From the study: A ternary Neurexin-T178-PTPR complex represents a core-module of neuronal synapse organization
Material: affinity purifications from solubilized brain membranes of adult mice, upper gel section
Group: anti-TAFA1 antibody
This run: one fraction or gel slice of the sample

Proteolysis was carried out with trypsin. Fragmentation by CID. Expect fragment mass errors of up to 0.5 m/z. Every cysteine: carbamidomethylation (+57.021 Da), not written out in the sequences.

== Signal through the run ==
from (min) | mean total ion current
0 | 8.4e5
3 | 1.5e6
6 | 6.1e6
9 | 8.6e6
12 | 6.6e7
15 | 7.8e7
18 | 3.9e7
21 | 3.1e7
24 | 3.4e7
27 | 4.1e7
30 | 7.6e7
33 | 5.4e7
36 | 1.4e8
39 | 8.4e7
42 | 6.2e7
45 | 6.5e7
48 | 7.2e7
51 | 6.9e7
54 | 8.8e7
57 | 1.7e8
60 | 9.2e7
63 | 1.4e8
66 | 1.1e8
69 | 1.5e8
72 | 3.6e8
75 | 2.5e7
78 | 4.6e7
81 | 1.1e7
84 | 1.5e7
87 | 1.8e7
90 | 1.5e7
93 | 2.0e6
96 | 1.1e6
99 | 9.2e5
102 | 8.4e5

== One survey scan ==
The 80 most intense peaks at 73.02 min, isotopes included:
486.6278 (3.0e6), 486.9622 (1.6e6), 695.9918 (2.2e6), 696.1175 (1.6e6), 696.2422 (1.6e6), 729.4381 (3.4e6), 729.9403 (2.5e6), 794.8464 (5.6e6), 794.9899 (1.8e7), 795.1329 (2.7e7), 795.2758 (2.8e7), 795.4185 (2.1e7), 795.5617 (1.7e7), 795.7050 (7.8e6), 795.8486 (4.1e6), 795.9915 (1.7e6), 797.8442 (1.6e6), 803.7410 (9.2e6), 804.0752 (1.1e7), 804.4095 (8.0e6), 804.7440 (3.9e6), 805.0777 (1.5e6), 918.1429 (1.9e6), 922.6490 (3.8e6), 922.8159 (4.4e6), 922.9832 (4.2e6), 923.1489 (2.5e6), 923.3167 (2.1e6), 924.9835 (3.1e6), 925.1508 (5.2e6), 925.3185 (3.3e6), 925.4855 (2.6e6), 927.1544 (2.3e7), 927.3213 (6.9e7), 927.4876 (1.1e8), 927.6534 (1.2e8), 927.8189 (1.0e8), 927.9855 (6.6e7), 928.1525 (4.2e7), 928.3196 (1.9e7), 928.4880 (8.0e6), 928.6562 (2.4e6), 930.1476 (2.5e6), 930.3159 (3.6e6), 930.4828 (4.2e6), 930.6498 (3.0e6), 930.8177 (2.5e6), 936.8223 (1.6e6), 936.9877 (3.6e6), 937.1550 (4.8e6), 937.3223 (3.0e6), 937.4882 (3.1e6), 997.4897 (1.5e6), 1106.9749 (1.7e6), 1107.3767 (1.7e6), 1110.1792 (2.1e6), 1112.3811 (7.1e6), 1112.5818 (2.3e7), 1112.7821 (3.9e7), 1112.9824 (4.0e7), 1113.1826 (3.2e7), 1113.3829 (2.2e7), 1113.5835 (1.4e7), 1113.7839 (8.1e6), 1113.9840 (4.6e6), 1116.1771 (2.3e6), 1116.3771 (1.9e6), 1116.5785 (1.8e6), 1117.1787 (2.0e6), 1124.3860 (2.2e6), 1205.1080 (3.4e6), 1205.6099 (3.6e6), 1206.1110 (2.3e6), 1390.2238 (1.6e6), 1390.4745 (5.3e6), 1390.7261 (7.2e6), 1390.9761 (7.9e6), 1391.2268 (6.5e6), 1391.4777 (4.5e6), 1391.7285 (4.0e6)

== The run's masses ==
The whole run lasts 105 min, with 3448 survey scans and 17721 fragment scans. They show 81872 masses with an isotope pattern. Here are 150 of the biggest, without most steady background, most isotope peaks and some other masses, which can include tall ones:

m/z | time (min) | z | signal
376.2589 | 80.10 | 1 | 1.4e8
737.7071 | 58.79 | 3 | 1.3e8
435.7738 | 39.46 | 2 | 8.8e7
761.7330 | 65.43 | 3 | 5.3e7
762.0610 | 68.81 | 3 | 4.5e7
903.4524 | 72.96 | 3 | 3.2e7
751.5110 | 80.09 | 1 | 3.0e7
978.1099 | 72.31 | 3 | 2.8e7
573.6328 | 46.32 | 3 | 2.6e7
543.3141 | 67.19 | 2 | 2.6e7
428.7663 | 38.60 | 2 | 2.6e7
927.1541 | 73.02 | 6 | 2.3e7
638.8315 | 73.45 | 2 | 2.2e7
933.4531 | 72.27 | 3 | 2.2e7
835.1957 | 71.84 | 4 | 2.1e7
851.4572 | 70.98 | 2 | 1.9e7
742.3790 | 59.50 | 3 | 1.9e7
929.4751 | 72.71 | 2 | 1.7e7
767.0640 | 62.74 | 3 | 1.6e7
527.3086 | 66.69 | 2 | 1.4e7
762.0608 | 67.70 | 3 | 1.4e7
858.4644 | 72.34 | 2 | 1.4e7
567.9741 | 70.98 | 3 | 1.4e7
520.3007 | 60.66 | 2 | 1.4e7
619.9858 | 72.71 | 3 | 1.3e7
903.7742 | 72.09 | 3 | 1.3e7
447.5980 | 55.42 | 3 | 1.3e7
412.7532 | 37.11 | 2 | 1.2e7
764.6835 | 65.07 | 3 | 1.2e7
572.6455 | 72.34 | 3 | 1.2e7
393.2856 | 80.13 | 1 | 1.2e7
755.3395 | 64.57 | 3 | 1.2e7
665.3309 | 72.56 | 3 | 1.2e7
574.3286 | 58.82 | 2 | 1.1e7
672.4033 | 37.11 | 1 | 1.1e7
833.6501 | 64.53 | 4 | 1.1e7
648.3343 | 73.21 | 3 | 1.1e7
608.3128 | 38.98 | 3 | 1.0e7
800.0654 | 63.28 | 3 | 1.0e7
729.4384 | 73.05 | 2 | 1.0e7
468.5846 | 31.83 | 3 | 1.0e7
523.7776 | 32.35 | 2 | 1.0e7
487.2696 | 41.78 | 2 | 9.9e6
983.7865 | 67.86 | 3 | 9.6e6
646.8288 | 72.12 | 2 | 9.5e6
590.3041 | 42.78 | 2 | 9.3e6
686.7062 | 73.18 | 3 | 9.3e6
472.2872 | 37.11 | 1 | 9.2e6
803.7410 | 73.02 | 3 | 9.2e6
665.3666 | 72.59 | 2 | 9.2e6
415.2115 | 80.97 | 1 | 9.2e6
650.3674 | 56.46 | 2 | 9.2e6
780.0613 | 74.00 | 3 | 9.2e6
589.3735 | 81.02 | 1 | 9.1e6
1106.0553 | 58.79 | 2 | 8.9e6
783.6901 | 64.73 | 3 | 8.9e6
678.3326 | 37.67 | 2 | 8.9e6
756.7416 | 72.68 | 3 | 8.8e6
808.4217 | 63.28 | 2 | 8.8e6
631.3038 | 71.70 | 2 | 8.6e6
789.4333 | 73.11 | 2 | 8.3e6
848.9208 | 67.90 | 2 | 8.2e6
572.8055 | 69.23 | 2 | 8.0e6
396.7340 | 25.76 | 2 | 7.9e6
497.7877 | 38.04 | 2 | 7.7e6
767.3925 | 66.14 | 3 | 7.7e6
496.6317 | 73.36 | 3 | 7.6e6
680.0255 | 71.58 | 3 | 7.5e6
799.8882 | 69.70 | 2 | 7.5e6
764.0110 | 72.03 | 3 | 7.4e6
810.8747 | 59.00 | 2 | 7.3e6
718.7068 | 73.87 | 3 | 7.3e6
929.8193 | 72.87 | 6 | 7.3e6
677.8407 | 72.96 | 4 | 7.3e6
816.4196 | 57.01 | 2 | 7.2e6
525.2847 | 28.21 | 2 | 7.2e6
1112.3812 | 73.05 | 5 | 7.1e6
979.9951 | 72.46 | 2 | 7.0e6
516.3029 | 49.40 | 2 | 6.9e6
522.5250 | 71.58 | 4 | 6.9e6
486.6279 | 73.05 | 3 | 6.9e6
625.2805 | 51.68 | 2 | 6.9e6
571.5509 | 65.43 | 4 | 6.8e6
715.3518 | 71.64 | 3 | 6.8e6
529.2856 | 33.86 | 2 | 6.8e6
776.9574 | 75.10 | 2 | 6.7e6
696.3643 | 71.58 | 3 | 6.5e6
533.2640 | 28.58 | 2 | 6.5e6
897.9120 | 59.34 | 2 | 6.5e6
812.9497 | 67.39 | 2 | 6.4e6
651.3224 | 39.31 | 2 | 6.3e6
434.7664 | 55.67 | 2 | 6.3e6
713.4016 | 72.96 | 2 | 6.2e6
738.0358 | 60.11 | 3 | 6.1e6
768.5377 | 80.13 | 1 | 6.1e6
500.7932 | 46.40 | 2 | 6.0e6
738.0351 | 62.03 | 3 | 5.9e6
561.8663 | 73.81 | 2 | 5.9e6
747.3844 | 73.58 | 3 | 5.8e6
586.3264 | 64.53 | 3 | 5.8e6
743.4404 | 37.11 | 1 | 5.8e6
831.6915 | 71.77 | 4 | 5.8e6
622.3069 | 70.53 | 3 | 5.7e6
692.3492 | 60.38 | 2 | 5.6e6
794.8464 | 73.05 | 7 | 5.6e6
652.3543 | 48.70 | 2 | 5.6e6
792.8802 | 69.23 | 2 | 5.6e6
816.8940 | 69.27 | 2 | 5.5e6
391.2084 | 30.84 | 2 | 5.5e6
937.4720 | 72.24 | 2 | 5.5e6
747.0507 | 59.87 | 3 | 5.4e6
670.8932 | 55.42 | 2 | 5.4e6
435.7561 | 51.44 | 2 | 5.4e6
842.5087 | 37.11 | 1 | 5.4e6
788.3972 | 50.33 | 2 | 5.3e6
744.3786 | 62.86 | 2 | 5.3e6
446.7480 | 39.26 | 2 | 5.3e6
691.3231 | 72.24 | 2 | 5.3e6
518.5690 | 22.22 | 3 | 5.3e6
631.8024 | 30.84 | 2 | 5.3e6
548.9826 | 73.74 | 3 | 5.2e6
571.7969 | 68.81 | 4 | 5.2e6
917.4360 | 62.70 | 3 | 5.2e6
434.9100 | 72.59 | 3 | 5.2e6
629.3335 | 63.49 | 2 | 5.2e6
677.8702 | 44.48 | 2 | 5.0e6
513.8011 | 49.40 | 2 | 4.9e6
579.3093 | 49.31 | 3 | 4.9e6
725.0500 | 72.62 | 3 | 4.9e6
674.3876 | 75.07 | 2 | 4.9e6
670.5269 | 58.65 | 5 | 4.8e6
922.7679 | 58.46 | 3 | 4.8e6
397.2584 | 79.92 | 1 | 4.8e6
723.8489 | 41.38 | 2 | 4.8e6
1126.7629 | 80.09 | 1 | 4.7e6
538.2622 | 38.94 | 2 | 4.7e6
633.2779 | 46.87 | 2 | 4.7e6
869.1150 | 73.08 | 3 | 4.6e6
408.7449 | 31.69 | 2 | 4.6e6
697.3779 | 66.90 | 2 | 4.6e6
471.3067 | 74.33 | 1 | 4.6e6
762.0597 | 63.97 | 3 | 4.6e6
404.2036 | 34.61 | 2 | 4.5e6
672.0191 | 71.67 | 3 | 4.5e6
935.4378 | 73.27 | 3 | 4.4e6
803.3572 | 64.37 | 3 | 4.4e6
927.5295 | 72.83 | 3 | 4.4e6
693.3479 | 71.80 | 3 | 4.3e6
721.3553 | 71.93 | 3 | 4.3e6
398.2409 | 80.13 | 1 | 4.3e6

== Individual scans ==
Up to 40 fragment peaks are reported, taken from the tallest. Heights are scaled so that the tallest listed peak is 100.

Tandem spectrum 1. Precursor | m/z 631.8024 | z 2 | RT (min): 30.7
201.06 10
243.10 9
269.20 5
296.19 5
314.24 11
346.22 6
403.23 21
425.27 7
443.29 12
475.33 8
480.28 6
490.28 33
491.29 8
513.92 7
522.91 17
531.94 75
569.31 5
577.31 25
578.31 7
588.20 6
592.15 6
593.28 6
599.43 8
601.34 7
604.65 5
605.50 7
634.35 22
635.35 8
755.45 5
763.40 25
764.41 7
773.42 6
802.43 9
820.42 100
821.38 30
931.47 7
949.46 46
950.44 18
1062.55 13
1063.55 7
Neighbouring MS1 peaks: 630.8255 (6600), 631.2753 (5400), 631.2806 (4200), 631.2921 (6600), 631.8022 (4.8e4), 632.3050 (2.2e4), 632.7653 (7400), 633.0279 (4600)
Proposed peptide: SLLEGEGSSGGGGR
Match confidence: near certain
Source protein: Keratin, type I cytoskeletal 10 (KRT10, P13645, Homo sapiens) (or a close relative), a common contaminant
Assignments:
201.06 10 b2
243.10 9 n/a
269.20 5 n/a
296.19 5 b3-H2O
314.24 11 b3
346.22 6 y4
403.23 21 y5
425.27 7 b4-H2O
443.29 12 b4
475.33 8 y11 2+
480.28 6 n/a
490.28 33 y6
491.29 8 y6 13C
513.92 7 n/a
522.91 17 y12-H2O 2+
531.94 75 y12 2+
569.31 5 n/a
577.31 25 y7
578.31 7 y7 13C
588.20 6 n/a
592.15 6 n/a
593.28 6 n/a
599.43 8 n/a
601.34 7 a6
604.65 5 n/a
605.50 7 n/a
634.35 22 y8
635.35 8 y8 13C
755.45 5 b8-H2O
763.40 25 y9
764.41 7 y9 13C
773.42 6 b8
802.43 9 y10-H2O
820.42 100 y10
821.38 30 y10 13C
931.47 7 y11-H2O
949.46 46 y11
950.44 18 y11 13C
1062.55 13 y12
1063.55 7 y12 13C

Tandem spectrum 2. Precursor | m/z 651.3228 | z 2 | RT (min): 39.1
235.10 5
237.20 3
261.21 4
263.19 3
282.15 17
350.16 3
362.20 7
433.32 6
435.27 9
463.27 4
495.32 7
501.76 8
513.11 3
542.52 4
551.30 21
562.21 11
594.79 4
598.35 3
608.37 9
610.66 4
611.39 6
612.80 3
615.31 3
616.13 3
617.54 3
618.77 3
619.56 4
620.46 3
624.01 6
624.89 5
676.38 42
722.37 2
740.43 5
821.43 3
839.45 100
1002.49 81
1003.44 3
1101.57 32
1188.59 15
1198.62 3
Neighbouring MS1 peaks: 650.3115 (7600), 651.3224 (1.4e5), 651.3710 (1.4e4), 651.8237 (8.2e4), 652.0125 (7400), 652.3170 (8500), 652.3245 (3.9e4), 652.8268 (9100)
Proposed peptide: ISVYYNEATGGK
Match confidence: near certain
Source protein: Tubulin beta-5 chain (Tubb5, P99024)
Assignments:
235.10 5 n/a
237.20 3 n/a
261.21 4 y3
263.19 3 n/a
282.15 17 n/a
350.16 3 n/a
362.20 7 y4
433.32 6 y5
435.27 9 a4
463.27 4 b4
495.32 7 n/a
501.76 8 y9 2+
513.11 3 n/a
542.52 4 n/a
551.30 21 y10 2+
562.21 11 y6
594.79 4 y11 2+
598.35 3 a5
608.37 9 b5-H2O
610.66 4 n/a
611.39 6 n/a
612.80 3 n/a
615.31 3 n/a
616.13 3 n/a
617.54 3 n/a
618.77 3 n/a
619.56 4 n/a
620.46 3 n/a
624.01 6 n/a
624.89 5 n/a
676.38 42 y7
722.37 2 b6-H2O
740.43 5 b6
821.43 3 y8-H2O
839.45 100 y8
1002.49 81 y9
1003.44 3 y9 13C
1101.57 32 y10
1188.59 15 y11
1198.62 3 n/a

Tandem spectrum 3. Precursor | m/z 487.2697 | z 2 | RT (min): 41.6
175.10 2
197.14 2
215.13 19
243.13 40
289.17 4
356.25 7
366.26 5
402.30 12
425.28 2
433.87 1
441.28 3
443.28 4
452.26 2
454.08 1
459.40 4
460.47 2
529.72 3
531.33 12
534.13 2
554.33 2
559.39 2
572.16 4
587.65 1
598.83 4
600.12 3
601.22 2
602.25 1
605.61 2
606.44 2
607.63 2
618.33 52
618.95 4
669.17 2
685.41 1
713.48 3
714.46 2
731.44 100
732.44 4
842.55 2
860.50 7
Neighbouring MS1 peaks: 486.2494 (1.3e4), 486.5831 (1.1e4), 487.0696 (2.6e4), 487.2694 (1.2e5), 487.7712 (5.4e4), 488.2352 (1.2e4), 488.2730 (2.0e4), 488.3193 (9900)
Proposed peptide: IEISELNR
Match confidence: near certain
Source protein: Keratin, type II cytoskeletal 1 (KRT1, P04264, Homo sapiens) (or a close relative), a common contaminant
Assignments:
175.10 2 y1
197.14 2 n/a
215.13 19 a2
243.13 40 b2
289.17 4 y2
356.25 7 b3
366.26 5 y6 2+
402.30 12 y3
425.28 2 b4-H2O
433.87 1 n/a
441.28 3 n/a
443.28 4 b4
452.26 2 n/a
454.08 1 n/a
459.40 4 n/a
460.47 2 n/a
529.72 3 n/a
531.33 12 y4
534.13 2 n/a
554.33 2 b5-H2O
559.39 2 n/a
572.16 4 n/a
587.65 1 n/a
598.83 4 n/a
600.12 3 n/a
601.22 2 n/a
602.25 1 n/a
605.61 2 n/a
606.44 2 n/a
607.63 2 n/a
618.33 52 y5
618.95 4 n/a
669.17 2 n/a
685.41 1 b6
713.48 3 y6-H2O
714.46 2 n/a
731.44 100 y6
732.44 4 y6 13C
842.55 2 y7-H2O
860.50 7 y7

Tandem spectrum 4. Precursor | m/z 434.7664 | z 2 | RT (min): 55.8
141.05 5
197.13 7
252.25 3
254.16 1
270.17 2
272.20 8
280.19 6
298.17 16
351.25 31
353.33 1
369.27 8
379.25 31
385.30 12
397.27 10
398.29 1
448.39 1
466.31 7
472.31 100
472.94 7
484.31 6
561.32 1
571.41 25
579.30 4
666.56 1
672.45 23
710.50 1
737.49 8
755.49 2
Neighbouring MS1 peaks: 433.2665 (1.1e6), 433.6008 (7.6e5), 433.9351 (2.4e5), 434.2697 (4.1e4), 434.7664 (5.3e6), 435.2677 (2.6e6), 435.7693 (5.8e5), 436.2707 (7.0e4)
Proposed peptide: LSPVISPR
Match confidence: likely
Other contenders: LSPVSIPR (long shot); SLPVLSPR (long shot)
Source protein: Phosphodiesterase (Pde4d, F6QFD1), if the peptide is right
Assignments for the leading candidate:
141.05 5 n/a
197.13 7 n/a
252.25 3 n/a
254.16 1 y2-H2O
270.17 2 a3
272.20 8 y2
280.19 6 b3-H2O
298.17 16 b3
351.25 31 n/a
353.33 1 n/a
369.27 8 a4 or y7-H2O 2+
379.25 31 b4-H2O
385.30 12 n/a
397.27 10 b4
398.29 1 b4 13C
448.39 1 n/a
466.31 7 n/a
472.31 100 y4
472.94 7 n/a
484.31 6 n/a
561.32 1 n/a
571.41 25 y5
579.30 4 b6-H2O
666.56 1 n/a
672.45 23 n/a
710.50 1 n/a
737.49 8 y7-H2O
755.49 2 y7

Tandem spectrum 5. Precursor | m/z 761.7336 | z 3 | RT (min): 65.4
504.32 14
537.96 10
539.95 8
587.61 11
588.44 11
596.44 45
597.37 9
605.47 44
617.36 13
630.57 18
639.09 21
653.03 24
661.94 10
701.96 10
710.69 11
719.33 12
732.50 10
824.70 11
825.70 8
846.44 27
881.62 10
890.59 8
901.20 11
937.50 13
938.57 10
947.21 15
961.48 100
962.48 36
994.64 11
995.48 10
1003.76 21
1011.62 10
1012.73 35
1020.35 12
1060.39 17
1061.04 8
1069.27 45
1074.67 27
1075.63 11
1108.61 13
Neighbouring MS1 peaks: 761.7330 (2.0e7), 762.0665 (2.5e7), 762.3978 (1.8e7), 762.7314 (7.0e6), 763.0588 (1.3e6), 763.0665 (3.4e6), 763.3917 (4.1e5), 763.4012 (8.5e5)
Proposed peptide: IITHPNFNGNTLDNDIMLIK
Match confidence: near certain
Source protein: Trypsin (P00761, Sus scrofa), a common contaminant
Assignments:
504.32 14 y4
537.96 10 y9 2+
539.95 8 n/a
587.61 11 n/a
588.44 11 n/a
596.44 45 b11-H2O 2+
597.37 9 n/a
605.47 44 b11 2+
617.36 13 y5
630.57 18 n/a
639.09 21 n/a
653.03 24 b12-H2O 2+ or y17 3+
661.94 10 b12 2+
701.96 10 n/a
710.69 11 n/a
719.33 12 b13 2+
732.50 10 y6
824.70 11 n/a
825.70 8 n/a
846.44 27 y7
881.62 10 b16-H2O 2+
890.59 8 b16 2+
901.20 11 n/a
937.50 13 b8
938.57 10 b8 13C
947.21 15 n/a
961.48 100 y8
962.48 36 y8 13C
994.64 11 b9
995.48 10 n/a
1003.76 21 n/a
1011.62 10 n/a
1012.73 35 b18 2+
1020.35 12 n/a
1060.39 17 n/a
1061.04 8 n/a
1069.27 45 b19 2+
1074.67 27 y9
1075.63 11 y9 13C
1108.61 13 b10

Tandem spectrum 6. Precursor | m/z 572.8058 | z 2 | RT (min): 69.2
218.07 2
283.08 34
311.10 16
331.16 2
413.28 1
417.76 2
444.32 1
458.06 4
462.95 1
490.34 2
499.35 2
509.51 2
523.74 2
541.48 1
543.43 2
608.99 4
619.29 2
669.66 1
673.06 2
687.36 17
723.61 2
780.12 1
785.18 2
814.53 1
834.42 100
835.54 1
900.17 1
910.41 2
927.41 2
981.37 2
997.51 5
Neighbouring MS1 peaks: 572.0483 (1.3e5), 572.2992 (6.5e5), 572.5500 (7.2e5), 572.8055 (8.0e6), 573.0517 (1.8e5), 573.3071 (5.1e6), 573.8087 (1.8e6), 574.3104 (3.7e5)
Proposed peptide: FYFENLLAK
Match confidence: near certain
Source protein: Calcium/calmodulin-dependent protein kinase type II subunit beta (Camk2b, P28652)
Assignments:
218.07 2 y2
283.08 34 a2
311.10 16 b2
331.16 2 y3
413.28 1 n/a
417.76 2 y7 2+
444.32 1 n/a
458.06 4 b3
462.95 1 n/a
490.34 2 n/a
499.35 2 y8 2+
509.51 2 n/a
523.74 2 n/a
541.48 1 n/a
543.43 2 n/a
608.99 4 n/a
619.29 2 n/a
669.66 1 n/a
673.06 2 n/a
687.36 17 y6
723.61 2 n/a
780.12 1 n/a
785.18 2 n/a
814.53 1 n/a
834.42 100 y7
835.54 1 y7 13C
900.17 1 n/a
910.41 2 b7-NH3
927.41 2 b7
981.37 2 n/a
997.51 5 y8

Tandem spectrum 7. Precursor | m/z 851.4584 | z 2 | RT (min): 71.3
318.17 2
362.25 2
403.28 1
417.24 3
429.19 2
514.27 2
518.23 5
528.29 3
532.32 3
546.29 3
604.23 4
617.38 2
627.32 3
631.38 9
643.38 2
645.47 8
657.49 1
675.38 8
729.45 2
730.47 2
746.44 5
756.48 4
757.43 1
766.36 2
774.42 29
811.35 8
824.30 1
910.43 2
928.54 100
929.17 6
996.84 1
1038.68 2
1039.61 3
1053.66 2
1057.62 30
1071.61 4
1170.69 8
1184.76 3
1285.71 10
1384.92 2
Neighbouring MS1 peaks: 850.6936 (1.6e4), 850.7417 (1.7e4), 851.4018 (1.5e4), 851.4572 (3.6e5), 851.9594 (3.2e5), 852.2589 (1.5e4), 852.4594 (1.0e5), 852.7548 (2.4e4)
Proposed peptide: AVFVDLEPTVIDEVR
Match confidence: near certain
Source protein: Tubulin alpha-1A chain (Tuba1a, P68369) (or a close relative)
Assignments:
318.17 2 b3
362.25 2 n/a
403.28 1 y3
417.24 3 b4
429.19 2 n/a
514.27 2 b5-H2O
518.23 5 y4
528.29 3 n/a
532.32 3 b5
546.29 3 n/a
604.23 4 n/a
617.38 2 a6
627.32 3 b6-H2O
631.38 9 y5
643.38 2 n/a
645.47 8 b6
657.49 1 n/a
675.38 8 n/a
729.45 2 n/a
730.47 2 y6
746.44 5 a7
756.48 4 b7-H2O
757.43 1 n/a
766.36 2 y13 2+
774.42 29 b7
811.35 8 n/a
824.30 1 n/a
910.43 2 y8-H2O
928.54 100 y8
929.17 6 n/a
996.84 1 n/a
1038.68 2 n/a
1039.61 3 y9-H2O
1053.66 2 b10-H2O
1057.62 30 y9
1071.61 4 b10
1170.69 8 y10
1184.76 3 b11
1285.71 10 y11
1384.92 2 n/a

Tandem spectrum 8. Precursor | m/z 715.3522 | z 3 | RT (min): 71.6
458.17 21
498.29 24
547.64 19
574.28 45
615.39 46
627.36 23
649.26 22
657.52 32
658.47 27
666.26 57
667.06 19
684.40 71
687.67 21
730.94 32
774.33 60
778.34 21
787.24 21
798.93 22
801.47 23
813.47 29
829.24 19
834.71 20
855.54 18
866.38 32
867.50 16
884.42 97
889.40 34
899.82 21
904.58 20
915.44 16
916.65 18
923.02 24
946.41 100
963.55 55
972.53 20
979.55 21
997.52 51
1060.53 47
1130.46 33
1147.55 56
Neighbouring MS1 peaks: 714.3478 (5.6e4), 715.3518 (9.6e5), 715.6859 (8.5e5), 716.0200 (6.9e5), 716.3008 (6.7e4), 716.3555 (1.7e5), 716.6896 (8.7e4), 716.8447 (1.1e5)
Proposed peptide: VTEQLIEAISNGDFESYTK
Match confidence: near certain
Source protein: Calcium/calmodulin-dependent protein kinase type II subunit alpha (Camk2a, P11798)
Assignments:
458.17 21 b4
498.29 24 y4
547.64 19 n/a
574.28 45 y10 2+
615.39 46 n/a
627.36 23 y5
649.26 22 n/a
657.52 32 n/a
658.47 27 n/a
666.26 57 y12 2+
667.06 19 n/a
684.40 71 b6
687.67 21 n/a
730.94 32 y13 2+
774.33 60 y6
778.34 21 y14-H2O 2+
787.24 21 y14 2+
798.93 22 n/a
801.47 23 n/a
813.47 29 b7
829.24 19 n/a
834.71 20 n/a
855.54 18 n/a
866.38 32 n/a
867.50 16 n/a
884.42 97 b8
889.40 34 y7
899.82 21 n/a
904.58 20 n/a
915.44 16 n/a
916.65 18 n/a
923.02 24 n/a
946.41 100 y8
963.55 55 n/a
972.53 20 y17 2+
979.55 21 b9-H2O
997.52 51 b9
1060.53 47 y9
1130.46 33 n/a
1147.55 56 y10

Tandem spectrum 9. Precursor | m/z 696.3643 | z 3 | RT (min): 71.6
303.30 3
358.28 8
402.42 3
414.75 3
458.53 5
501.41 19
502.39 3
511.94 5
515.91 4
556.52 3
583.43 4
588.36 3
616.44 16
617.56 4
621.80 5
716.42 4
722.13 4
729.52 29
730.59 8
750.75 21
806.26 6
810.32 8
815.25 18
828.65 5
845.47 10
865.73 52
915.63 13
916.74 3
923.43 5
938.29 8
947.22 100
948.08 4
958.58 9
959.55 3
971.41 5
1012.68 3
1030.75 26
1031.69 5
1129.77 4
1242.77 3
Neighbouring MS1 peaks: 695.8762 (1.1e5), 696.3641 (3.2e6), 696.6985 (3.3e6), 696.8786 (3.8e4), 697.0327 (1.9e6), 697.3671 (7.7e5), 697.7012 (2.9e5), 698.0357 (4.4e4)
Proposed peptide: GHYTEGAELVDSVLDVVRK
Match confidence: near certain
Source protein: Tubulin beta-2A chain (Tubb2a, Q7TMM9) (or a close relative)
Assignments:
303.30 3 y2
358.28 8 b3
402.42 3 y3
414.75 3 n/a
458.53 5 y8 2+
501.41 19 y4
502.39 3 y4 13C
511.94 5 n/a
515.91 4 y9 2+
556.52 3 y10-H2O 2+
583.43 4 n/a
588.36 3 b5
616.44 16 y5
617.56 4 y5 13C
621.80 5 n/a
716.42 4 b7
722.13 4 y13 2+
729.52 29 y6
730.59 8 y6 13C
750.75 21 y14 2+
806.26 6 n/a
810.32 8 n/a
815.25 18 y15 2+
828.65 5 y7
845.47 10 b8
865.73 52 y16 2+
915.63 13 y8
916.74 3 y8 13C
923.43 5 n/a
938.29 8 y17-H2O 2+
947.22 100 y17 2+
948.08 4 n/a
958.58 9 b9
959.55 3 b9 13C
971.41 5 n/a
1012.68 3 y9-H2O
1030.75 26 y9
1031.69 5 y9 13C
1129.77 4 y10
1242.77 3 y11

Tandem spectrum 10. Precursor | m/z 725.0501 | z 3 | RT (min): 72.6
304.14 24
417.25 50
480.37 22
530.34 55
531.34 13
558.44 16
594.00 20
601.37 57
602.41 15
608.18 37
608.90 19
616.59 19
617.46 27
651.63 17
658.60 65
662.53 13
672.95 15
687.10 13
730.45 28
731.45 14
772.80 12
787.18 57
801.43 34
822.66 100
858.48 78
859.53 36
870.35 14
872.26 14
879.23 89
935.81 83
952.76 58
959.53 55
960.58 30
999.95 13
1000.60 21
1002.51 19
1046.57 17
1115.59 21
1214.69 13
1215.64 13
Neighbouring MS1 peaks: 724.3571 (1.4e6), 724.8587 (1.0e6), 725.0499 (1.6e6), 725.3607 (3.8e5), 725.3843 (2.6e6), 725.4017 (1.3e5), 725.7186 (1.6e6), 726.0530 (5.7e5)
Proposed peptide: GLVSSDELAKDVTGAEALLER
Match confidence: near certain
Source protein: Spectrin alpha chain, non-erythrocytic 1 (Sptan1, P16546)
Assignments:
304.14 24 y2
417.25 50 y3
480.37 22 y9 2+
530.34 55 y4
531.34 13 y4 13C
558.44 16 b11 2+
594.00 20 n/a
601.37 57 y5
602.41 15 y5 13C
608.18 37 b12 2+
608.90 19 n/a
616.59 19 n/a
617.46 27 n/a
651.63 17 y12 2+
658.60 65 b13 2+
662.53 13 n/a
672.95 15 n/a
687.10 13 y13 2+ or b14 2+
730.45 28 y6
731.45 14 y6 13C
772.80 12 n/a
787.18 57 b16 2+
801.43 34 y7 or b8
822.66 100 b17 2+
858.48 78 y8
859.53 36 y8 13C
870.35 14 n/a
872.26 14 n/a
879.23 89 b18 2+
935.81 83 b19 2+
952.76 58 y18 2+
959.53 55 y9
960.58 30 y9 13C
999.95 13 b20 2+
1000.60 21 n/a
1002.51 19 y19 2+
1046.57 17 n/a
1115.59 21 b11
1214.69 13 b12
1215.64 13 n/a

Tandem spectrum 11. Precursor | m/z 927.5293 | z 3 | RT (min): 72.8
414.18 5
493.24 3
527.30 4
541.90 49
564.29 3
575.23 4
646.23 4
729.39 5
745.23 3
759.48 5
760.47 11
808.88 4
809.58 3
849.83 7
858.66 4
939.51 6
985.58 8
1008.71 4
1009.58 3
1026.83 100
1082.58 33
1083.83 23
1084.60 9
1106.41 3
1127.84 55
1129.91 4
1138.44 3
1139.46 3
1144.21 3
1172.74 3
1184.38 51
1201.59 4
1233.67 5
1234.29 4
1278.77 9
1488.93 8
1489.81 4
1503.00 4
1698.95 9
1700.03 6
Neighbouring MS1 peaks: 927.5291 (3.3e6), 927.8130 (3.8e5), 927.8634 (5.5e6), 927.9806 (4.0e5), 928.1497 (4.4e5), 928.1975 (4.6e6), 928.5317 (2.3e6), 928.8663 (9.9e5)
Proposed peptide: SNLVISDPIPGAKPLPVPPELAPFVGR
Match confidence: near certain
Source protein: BAR/IMD domain-containing adapter protein 2 (Baiap2, Q8BKX1)
Assignments:
414.18 5 b4
493.24 3 y9 2+
527.30 4 b5
541.90 49 y10 2+
564.29 3 n/a
575.23 4 y5
646.23 4 y6
729.39 5 b7
745.23 3 y14 2+
759.48 5 y7
760.47 11 n/a
808.88 4 y15 2+
809.58 3 n/a
849.83 7 n/a
858.66 4 n/a
939.51 6 b9
985.58 8 y9
1008.71 4 n/a
1009.58 3 n/a
1026.83 100 y20 2+
1082.58 33 y10
1083.83 23 n/a
1084.60 9 n/a
1106.41 3 n/a
1127.84 55 y22 2+
1129.91 4 n/a
1138.44 3 n/a
1139.46 3 n/a
1144.21 3 n/a
1172.74 3 n/a
1184.38 51 y23 2+
1201.59 4 n/a
1233.67 5 y24 2+
1234.29 4 n/a
1278.77 9 y12
1488.93 8 y14
1489.81 4 y14 13C
1503.00 4 b15
1698.95 9 b17
1700.03 6 b17 13C

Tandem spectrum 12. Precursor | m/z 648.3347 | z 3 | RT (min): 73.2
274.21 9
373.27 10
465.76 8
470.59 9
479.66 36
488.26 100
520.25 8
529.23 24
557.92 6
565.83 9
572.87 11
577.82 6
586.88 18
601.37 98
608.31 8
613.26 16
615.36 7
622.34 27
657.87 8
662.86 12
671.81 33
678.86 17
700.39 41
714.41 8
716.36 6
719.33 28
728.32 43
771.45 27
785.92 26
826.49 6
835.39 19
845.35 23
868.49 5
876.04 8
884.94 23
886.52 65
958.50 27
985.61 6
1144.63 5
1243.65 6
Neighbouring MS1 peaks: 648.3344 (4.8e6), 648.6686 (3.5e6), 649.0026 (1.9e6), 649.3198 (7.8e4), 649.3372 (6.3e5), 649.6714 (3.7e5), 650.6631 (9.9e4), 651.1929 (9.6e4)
Proposed peptide: GHYTEGAELVDAVLDVVR
Match confidence: near certain
Source protein: Tubulin beta-4A chain (Tubb4a, Q9D6F9)
Assignments:
274.21 9 y2
373.27 10 y3
465.76 8 n/a
470.59 9 n/a
479.66 36 b9 2+
488.26 100 y4
520.25 8 b10-H2O 2+
529.23 24 b10 2+
557.92 6 n/a
565.83 9 n/a
572.87 11 n/a
577.82 6 b11-H2O 2+
586.88 18 b11 2+
601.37 98 y5
608.31 8 n/a
613.26 16 b12-H2O 2+
615.36 7 n/a
622.34 27 b12 2+
657.87 8 n/a
662.86 12 b13-H2O 2+
671.81 33 b13 2+
678.86 17 y13 2+
700.39 41 y6
714.41 8 n/a
716.36 6 b7
719.33 28 b14-H2O 2+
728.32 43 b14 2+
771.45 27 y7
785.92 26 b15 2+
826.49 6 b16-H2O 2+
835.39 19 b16 2+
845.35 23 b8
868.49 5 y8-H2O
876.04 8 b17-H2O 2+
884.94 23 b17 2+
886.52 65 y8
958.50 27 b9
985.61 6 y9
1144.63 5 n/a
1243.65 6 b12

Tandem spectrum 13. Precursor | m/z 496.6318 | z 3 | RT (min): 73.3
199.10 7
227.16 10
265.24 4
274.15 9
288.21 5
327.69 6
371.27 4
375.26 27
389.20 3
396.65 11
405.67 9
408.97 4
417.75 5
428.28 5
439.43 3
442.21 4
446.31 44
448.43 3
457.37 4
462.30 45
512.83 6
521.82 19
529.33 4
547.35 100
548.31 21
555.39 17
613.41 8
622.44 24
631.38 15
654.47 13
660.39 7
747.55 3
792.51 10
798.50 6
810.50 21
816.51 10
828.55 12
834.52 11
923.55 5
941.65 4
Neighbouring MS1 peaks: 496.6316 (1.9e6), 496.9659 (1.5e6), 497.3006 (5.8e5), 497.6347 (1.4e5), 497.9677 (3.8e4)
Proposed peptide: LISQIVSSITASLR
Match confidence: near certain
Source protein: Tubulin alpha-1B chain (Tuba1b, P05213) (or a close relative)
Assignments:
199.10 7 n/a
227.16 10 b2
265.24 4 n/a
274.15 9 y5 2+
288.21 5 y2
327.69 6 n/a
371.27 4 b7 2+
375.26 27 y3
389.20 3 n/a
396.65 11 n/a
405.67 9 n/a
408.97 4 y8-H2O 2+
417.75 5 y8 2+
428.28 5 y4-H2O
439.43 3 n/a
442.21 4 b4
446.31 44 y4
448.43 3 n/a
457.37 4 n/a
462.30 45 b9-H2O 2+
512.83 6 b10-H2O 2+
521.82 19 b10 2+
529.33 4 y5-H2O
547.35 100 y5
548.31 21 y5 13C
555.39 17 b5
613.41 8 n/a
622.44 24 y12-H2O 2+
631.38 15 y12 2+
654.47 13 b6
660.39 7 y6
747.55 3 y7
792.51 10 n/a
798.50 6 n/a
810.50 21 b8-H2O
816.51 10 y8-H2O
828.55 12 b8
834.52 11 y8
923.55 5 b9-H2O
941.65 4 b9

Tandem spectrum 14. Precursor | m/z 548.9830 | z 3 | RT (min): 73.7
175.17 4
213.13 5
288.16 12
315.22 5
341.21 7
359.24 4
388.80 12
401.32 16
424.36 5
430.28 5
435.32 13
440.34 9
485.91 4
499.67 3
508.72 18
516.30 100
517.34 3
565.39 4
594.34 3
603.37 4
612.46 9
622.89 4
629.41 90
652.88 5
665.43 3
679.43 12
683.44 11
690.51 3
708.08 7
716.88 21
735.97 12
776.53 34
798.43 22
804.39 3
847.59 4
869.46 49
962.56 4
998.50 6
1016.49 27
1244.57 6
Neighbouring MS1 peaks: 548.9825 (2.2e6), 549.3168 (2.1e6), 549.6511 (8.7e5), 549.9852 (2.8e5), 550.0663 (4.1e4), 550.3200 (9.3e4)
Proposed peptide: IVQVTAADAFLDLIR
Match confidence: near certain
Source protein: Excitatory amino acid transporter 1 (Slc1a3, P56564)
Assignments:
175.17 4 y1
213.13 5 b2
288.16 12 y2
315.22 5 y5 2+
341.21 7 b3
359.24 4 n/a
388.80 12 y6 2+
401.32 16 y3
424.36 5 y7 2+
430.28 5 n/a
435.32 13 b9 2+
440.34 9 b4
485.91 4 n/a
499.67 3 b10-H2O 2+
508.72 18 b10 2+
516.30 100 y4
517.34 3 n/a
565.39 4 b11 2+
594.34 3 n/a
603.37 4 y11 2+
612.46 9 b6
622.89 4 b12 2+
629.41 90 y5
652.88 5 y12 2+
665.43 3 b7-H2O
679.43 12 b13 2+
683.44 11 b7
690.51 3 n/a
708.08 7 n/a
716.88 21 y13 2+
735.97 12 b14 2+
776.53 34 y6
798.43 22 b8
804.39 3 n/a
847.59 4 y7
869.46 49 b9
962.56 4 y8
998.50 6 b10-H2O
1016.49 27 b10
1244.57 6 b12

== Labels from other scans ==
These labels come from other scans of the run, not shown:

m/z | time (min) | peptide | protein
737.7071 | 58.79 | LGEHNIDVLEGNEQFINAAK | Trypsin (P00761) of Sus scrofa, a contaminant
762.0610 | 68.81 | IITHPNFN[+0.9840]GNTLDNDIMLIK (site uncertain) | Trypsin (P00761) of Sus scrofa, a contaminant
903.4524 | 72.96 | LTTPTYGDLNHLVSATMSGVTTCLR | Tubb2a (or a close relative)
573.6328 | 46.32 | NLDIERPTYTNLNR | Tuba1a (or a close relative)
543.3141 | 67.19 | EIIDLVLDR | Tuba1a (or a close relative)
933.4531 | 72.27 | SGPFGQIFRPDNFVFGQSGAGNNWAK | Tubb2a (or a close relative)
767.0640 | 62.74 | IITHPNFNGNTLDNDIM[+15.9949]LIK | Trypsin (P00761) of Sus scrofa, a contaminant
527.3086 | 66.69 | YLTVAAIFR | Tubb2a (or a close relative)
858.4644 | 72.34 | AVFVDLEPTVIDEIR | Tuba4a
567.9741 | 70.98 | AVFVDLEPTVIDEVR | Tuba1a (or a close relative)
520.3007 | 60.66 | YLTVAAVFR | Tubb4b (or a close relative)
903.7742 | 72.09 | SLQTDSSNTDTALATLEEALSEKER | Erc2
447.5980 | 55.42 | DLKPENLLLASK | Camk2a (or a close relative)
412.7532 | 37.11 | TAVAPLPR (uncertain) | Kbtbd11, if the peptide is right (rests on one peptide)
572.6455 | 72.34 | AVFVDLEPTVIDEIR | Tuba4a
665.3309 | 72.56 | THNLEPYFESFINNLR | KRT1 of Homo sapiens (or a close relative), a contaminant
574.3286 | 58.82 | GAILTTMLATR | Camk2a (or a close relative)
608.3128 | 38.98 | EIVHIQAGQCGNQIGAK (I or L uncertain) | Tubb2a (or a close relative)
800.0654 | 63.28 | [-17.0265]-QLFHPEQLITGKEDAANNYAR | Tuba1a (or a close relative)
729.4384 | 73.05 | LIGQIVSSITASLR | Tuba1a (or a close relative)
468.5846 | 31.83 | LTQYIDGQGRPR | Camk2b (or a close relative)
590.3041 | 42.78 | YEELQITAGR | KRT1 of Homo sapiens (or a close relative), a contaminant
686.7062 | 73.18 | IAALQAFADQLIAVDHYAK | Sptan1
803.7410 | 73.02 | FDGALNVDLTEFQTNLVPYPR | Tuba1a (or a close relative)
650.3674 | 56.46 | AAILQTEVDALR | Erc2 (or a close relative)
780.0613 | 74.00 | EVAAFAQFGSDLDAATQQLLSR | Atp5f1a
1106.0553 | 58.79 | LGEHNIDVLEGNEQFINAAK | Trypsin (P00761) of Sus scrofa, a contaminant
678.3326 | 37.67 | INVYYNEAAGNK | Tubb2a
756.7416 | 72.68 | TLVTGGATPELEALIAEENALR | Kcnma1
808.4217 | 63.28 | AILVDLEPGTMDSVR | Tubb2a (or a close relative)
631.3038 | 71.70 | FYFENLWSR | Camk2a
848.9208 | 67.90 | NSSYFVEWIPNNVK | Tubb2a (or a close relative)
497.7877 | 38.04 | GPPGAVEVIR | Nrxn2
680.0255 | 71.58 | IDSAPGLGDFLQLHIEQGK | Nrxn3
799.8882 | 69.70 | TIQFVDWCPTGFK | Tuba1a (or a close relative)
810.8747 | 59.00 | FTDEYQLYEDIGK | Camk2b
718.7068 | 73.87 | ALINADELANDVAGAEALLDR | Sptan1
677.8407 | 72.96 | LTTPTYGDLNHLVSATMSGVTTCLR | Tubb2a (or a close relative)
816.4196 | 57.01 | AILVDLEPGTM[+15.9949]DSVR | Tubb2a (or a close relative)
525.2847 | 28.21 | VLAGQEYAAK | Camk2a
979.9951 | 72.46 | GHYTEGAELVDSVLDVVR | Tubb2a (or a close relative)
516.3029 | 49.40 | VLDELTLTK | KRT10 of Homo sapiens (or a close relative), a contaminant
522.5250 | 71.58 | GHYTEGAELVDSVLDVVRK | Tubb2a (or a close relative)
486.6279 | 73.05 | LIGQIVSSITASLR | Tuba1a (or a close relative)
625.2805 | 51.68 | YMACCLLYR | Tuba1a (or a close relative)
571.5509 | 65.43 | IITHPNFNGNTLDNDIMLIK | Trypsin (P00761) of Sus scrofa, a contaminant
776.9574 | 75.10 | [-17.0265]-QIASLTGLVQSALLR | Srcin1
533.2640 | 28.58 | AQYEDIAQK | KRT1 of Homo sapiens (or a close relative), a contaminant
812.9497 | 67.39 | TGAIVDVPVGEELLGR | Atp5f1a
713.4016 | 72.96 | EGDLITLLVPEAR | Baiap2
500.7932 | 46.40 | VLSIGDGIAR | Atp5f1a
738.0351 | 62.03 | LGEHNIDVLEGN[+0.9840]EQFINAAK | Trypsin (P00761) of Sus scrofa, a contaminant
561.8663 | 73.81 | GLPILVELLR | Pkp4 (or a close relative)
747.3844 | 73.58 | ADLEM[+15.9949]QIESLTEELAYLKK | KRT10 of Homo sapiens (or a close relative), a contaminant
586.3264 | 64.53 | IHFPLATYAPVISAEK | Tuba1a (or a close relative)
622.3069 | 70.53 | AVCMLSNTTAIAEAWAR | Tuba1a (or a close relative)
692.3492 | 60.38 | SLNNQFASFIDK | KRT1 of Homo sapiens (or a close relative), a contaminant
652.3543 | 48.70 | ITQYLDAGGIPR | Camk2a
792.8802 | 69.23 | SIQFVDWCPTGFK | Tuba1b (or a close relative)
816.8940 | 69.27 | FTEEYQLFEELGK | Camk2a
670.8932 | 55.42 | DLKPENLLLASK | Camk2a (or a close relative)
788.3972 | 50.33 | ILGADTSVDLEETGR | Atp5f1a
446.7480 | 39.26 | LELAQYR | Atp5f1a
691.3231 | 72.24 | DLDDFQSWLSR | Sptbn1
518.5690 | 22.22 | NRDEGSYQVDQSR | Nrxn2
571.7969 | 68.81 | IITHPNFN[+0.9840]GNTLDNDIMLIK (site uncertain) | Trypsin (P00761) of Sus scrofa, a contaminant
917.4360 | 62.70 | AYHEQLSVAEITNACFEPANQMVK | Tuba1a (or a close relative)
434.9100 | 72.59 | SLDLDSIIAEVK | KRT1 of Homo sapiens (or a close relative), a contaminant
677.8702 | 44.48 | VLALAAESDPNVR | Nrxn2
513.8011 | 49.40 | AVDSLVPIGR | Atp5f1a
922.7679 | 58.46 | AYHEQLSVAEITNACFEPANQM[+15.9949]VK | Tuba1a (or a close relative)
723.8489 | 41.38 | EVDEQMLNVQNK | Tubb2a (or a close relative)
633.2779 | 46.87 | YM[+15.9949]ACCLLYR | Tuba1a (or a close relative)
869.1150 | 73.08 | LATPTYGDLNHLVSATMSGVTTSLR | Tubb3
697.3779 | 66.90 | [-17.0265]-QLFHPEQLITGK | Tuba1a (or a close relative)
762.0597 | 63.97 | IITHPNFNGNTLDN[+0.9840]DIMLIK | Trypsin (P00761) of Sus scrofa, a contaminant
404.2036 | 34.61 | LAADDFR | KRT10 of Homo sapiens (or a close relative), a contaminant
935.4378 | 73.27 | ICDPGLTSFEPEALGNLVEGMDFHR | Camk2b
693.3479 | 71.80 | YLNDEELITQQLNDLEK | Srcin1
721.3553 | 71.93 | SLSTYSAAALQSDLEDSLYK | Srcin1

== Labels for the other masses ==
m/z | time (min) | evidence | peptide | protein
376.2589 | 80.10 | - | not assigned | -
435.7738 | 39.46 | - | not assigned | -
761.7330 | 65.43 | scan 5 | IITHPNFNGNTLDNDIMLIK | Trypsin (P00761) of Sus scrofa, a contaminant
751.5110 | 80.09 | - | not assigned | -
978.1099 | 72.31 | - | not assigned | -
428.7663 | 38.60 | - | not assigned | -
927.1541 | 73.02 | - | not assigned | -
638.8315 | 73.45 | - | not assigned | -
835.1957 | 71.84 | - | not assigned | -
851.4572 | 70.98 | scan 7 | AVFVDLEPTVIDEVR | Tuba1a (or a close relative)
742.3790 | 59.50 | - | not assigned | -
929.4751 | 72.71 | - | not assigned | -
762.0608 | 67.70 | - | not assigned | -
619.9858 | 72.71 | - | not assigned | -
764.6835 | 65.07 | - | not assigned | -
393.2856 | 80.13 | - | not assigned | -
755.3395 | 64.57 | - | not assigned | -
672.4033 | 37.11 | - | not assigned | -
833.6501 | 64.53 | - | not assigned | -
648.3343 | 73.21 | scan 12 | GHYTEGAELVDAVLDVVR | Tubb4a
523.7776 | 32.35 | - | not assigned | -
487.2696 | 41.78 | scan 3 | IEISELNR | KRT1 of Homo sapiens (or a close relative), a contaminant
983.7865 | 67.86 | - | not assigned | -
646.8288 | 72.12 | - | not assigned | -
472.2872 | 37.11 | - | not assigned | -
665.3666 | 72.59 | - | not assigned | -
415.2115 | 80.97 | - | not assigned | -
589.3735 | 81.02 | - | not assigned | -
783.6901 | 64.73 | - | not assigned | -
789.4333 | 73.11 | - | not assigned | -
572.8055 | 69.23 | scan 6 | FYFENLLAK | Camk2b
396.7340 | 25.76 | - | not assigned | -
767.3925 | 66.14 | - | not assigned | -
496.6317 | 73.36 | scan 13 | LISQIVSSITASLR | Tuba1b (or a close relative)
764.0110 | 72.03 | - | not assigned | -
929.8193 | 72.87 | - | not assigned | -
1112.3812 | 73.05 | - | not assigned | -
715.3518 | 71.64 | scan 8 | VTEQLIEAISNGDFESYTK | Camk2a
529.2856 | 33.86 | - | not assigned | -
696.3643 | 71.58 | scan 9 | GHYTEGAELVDSVLDVVRK | Tubb2a (or a close relative)
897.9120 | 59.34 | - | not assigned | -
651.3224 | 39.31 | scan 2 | ISVYYNEATGGK | Tubb5
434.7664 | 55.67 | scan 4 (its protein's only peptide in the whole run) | LSPVISPR (uncertain) | Pde4d, if the peptide is right (rests on one peptide)
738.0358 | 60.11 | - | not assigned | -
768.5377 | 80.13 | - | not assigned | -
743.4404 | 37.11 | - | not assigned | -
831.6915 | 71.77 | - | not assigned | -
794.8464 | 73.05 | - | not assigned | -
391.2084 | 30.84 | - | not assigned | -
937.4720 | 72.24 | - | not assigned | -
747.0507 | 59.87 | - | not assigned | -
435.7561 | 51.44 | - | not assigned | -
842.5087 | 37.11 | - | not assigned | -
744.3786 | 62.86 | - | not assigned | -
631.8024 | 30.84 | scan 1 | SLLEGEGSSGGGGR | KRT10 of Homo sapiens (or a close relative), a contaminant
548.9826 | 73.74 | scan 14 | IVQVTAADAFLDLIR | Slc1a3
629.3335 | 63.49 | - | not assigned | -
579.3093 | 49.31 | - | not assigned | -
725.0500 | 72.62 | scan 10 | GLVSSDELAKDVTGAEALLER | Sptan1
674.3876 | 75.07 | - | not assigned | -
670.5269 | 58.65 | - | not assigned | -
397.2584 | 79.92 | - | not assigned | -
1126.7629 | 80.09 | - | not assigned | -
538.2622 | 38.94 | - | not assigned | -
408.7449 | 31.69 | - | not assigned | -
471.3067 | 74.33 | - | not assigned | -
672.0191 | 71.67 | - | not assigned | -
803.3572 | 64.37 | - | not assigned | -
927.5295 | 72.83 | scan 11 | SNLVISDPIPGAKPLPVPPELAPFVGR | Baiap2
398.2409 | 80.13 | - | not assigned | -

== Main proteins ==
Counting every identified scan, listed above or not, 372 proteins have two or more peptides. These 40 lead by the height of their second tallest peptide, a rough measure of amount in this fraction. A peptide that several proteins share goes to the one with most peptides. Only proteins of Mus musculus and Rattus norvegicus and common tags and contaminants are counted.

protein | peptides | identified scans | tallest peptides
Trypsin (P00761, Sus scrofa), a common contaminant | 21 | 310 | 1.7e8 1.3e8 1.1e8
Tubulin beta-2A chain (Tubb2a, Q7TMM9) | 39 | 224 | 5.5e7 3.2e7 2.2e7
Tubulin alpha-1A chain (Tuba1a, P68369) (or a close relative) | 38 | 179 | 2.6e7 2.6e7 2.1e7
Keratin, type II cytoskeletal 1 (KRT1, P04264, Homo sapiens), a common contaminant | 51 | 116 | 3.9e7 1.2e7 9.9e6
Calcium/calmodulin-dependent protein kinase type II subunit alpha (Camk2a, P11798) | 26 | 79 | 1.3e7 1.1e7 8.6e6
ERC protein 2 (Erc2, Q6PH08) | 93 | 173 | 1.3e7 9.2e6 5.2e6
Calcium/calmodulin-dependent protein kinase type II subunit beta (Camk2b, P28652) | 25 | 73 | 1.0e7 8.0e6 7.3e6
Spectrin alpha chain, non-erythrocytic 1 (Sptan1, P16546) | 207 | 338 | 9.3e6 7.3e6 4.9e6
Keratin, type I cytoskeletal 10 (KRT10, P13645, Homo sapiens), a common contaminant | 40 | 69 | 6.9e6 6.4e6 5.8e6
ATP synthase F(1) complex subunit alpha, mitochondrial (Atp5f1a, Q03265) | 32 | 62 | 9.2e6 6.4e6 6.0e6
BAR/IMD domain-containing adapter protein 2 (Baiap2, Q8BKX1) | 38 | 68 | 7.0e6 6.2e6 4.4e6
Tubulin alpha-1B chain (Tuba1b, P05213) (or a close relative) | 3 | 11 | 7.6e6 5.6e6 4.5e5
Neurexin-2 (Nrxn2, E9Q7X7) | 67 | 150 | 7.7e6 5.3e6 5.0e6
Tubulin alpha-4A chain (Tuba4a, P68368) | 5 | 9 | 1.4e7 4.9e6 4.2e6
Keratin, type I cytoskeletal 9 (KRT9, P35527, Homo sapiens), a common contaminant | 31 | 66 | 6.0e6 4.8e6 3.9e6
Tubulin beta-3 chain (Tubb3, Q9ERD7) | 19 | 29 | 4.6e6 4.5e6 2.6e6
SRC kinase signaling inhibitor 1 (Srcin1, Q9QWI6) | 86 | 143 | 6.7e6 4.3e6 4.1e6
Tubulin beta-4B chain (Tubb4b, P68372) | 12 | 39 | 1.4e7 4.2e6 4.0e6
Spectrin beta chain, non-erythrocytic 1 (Sptbn1, Q62261) | 158 | 268 | 5.3e6 4.0e6 3.5e6
Neurexin-3 (Nrxn3, Q6P9K9) | 58 | 110 | 7.5e6 3.5e6 2.7e6
Tubulin beta-4A chain (Tubb4a, Q9D6F9) | 8 | 18 | 1.1e7 3.3e6 3.0e6
Vesicle-fusing ATPase (Nsf, P46460) | 56 | 91 | 3.3e6 2.9e6 2.8e6
Excitatory amino acid transporter 1 (Slc1a3, P56564) | 10 | 16 | 5.2e6 2.8e6 1.2e6
Keratin, type II cytoskeletal 2 epidermal (KRT2, P35908, Homo sapiens), a common contaminant | 36 | 57 | 4.8e6 2.4e6 1.6e6
Unconventional myosin-Va (Myo5a, Q99104) | 93 | 139 | 2.5e6 2.3e6 2.1e6
Excitatory amino acid transporter 2 (Slc1a2, P43006) | 15 | 30 | 3.0e6 2.3e6 2.2e6
Tubulin beta-5 chain (Tubb5, P99024) | 5 | 14 | 6.3e6 2.2e6 1.6e6
Neurofilament medium polypeptide (Nefm, P08553) | 38 | 53 | 3.1e6 2.1e6 1.3e6
Neurofilament light polypeptide (Nefl, P08551) | 30 | 40 | 2.2e6 2.1e6 2.1e6
Alpha-internexin (Ina, P46660) | 29 | 40 | 4.2e6 2.1e6 1.8e6
Gap junction alpha-1 protein (Gja1, P23242) | 17 | 27 | 2.4e6 2.1e6 1.8e6
Voltage-gated inwardly rectifying potassium channel KCNH7 (Kcnh7, Q9ER47) | 47 | 75 | 3.6e6 2.0e6 1.7e6
Catenin alpha-2 (Ctnna2, Q61301) | 46 | 63 | 2.3e6 2.0e6 1.2e6
Calcium/calmodulin-dependent protein kinase type II subunit gamma (Camk2g, Q923T9) | 11 | 16 | 2.2e6 2.0e6 1.3e6
Sodium/potassium-transporting ATPase subunit alpha-3 (Atp1a3, Q6PIC6) | 44 | 66 | 3.0e6 1.9e6 1.8e6
Neurexin-1 (Nrxn1, Q9CS84) | 42 | 64 | 1.9e6 1.9e6 1.7e6
Alpha-S1-casein (CSN1S1, P02662, Bos taurus), a common contaminant | 4 | 4 | 2.3e6 1.9e6 1.7e5
Leucine zipper protein 1 (Luzp1, Q8R4U7) | 76 | 108 | 1.9e6 1.8e6 1.5e6
Plakophilin-4 (Pkp4, Q68FH0) | 65 | 88 | 5.9e6 1.6e6 1.5e6
AP-2 complex subunit beta (Ap2b1, Q9DBG3) | 42 | 55 | 1.8e6 1.6e6 1.3e6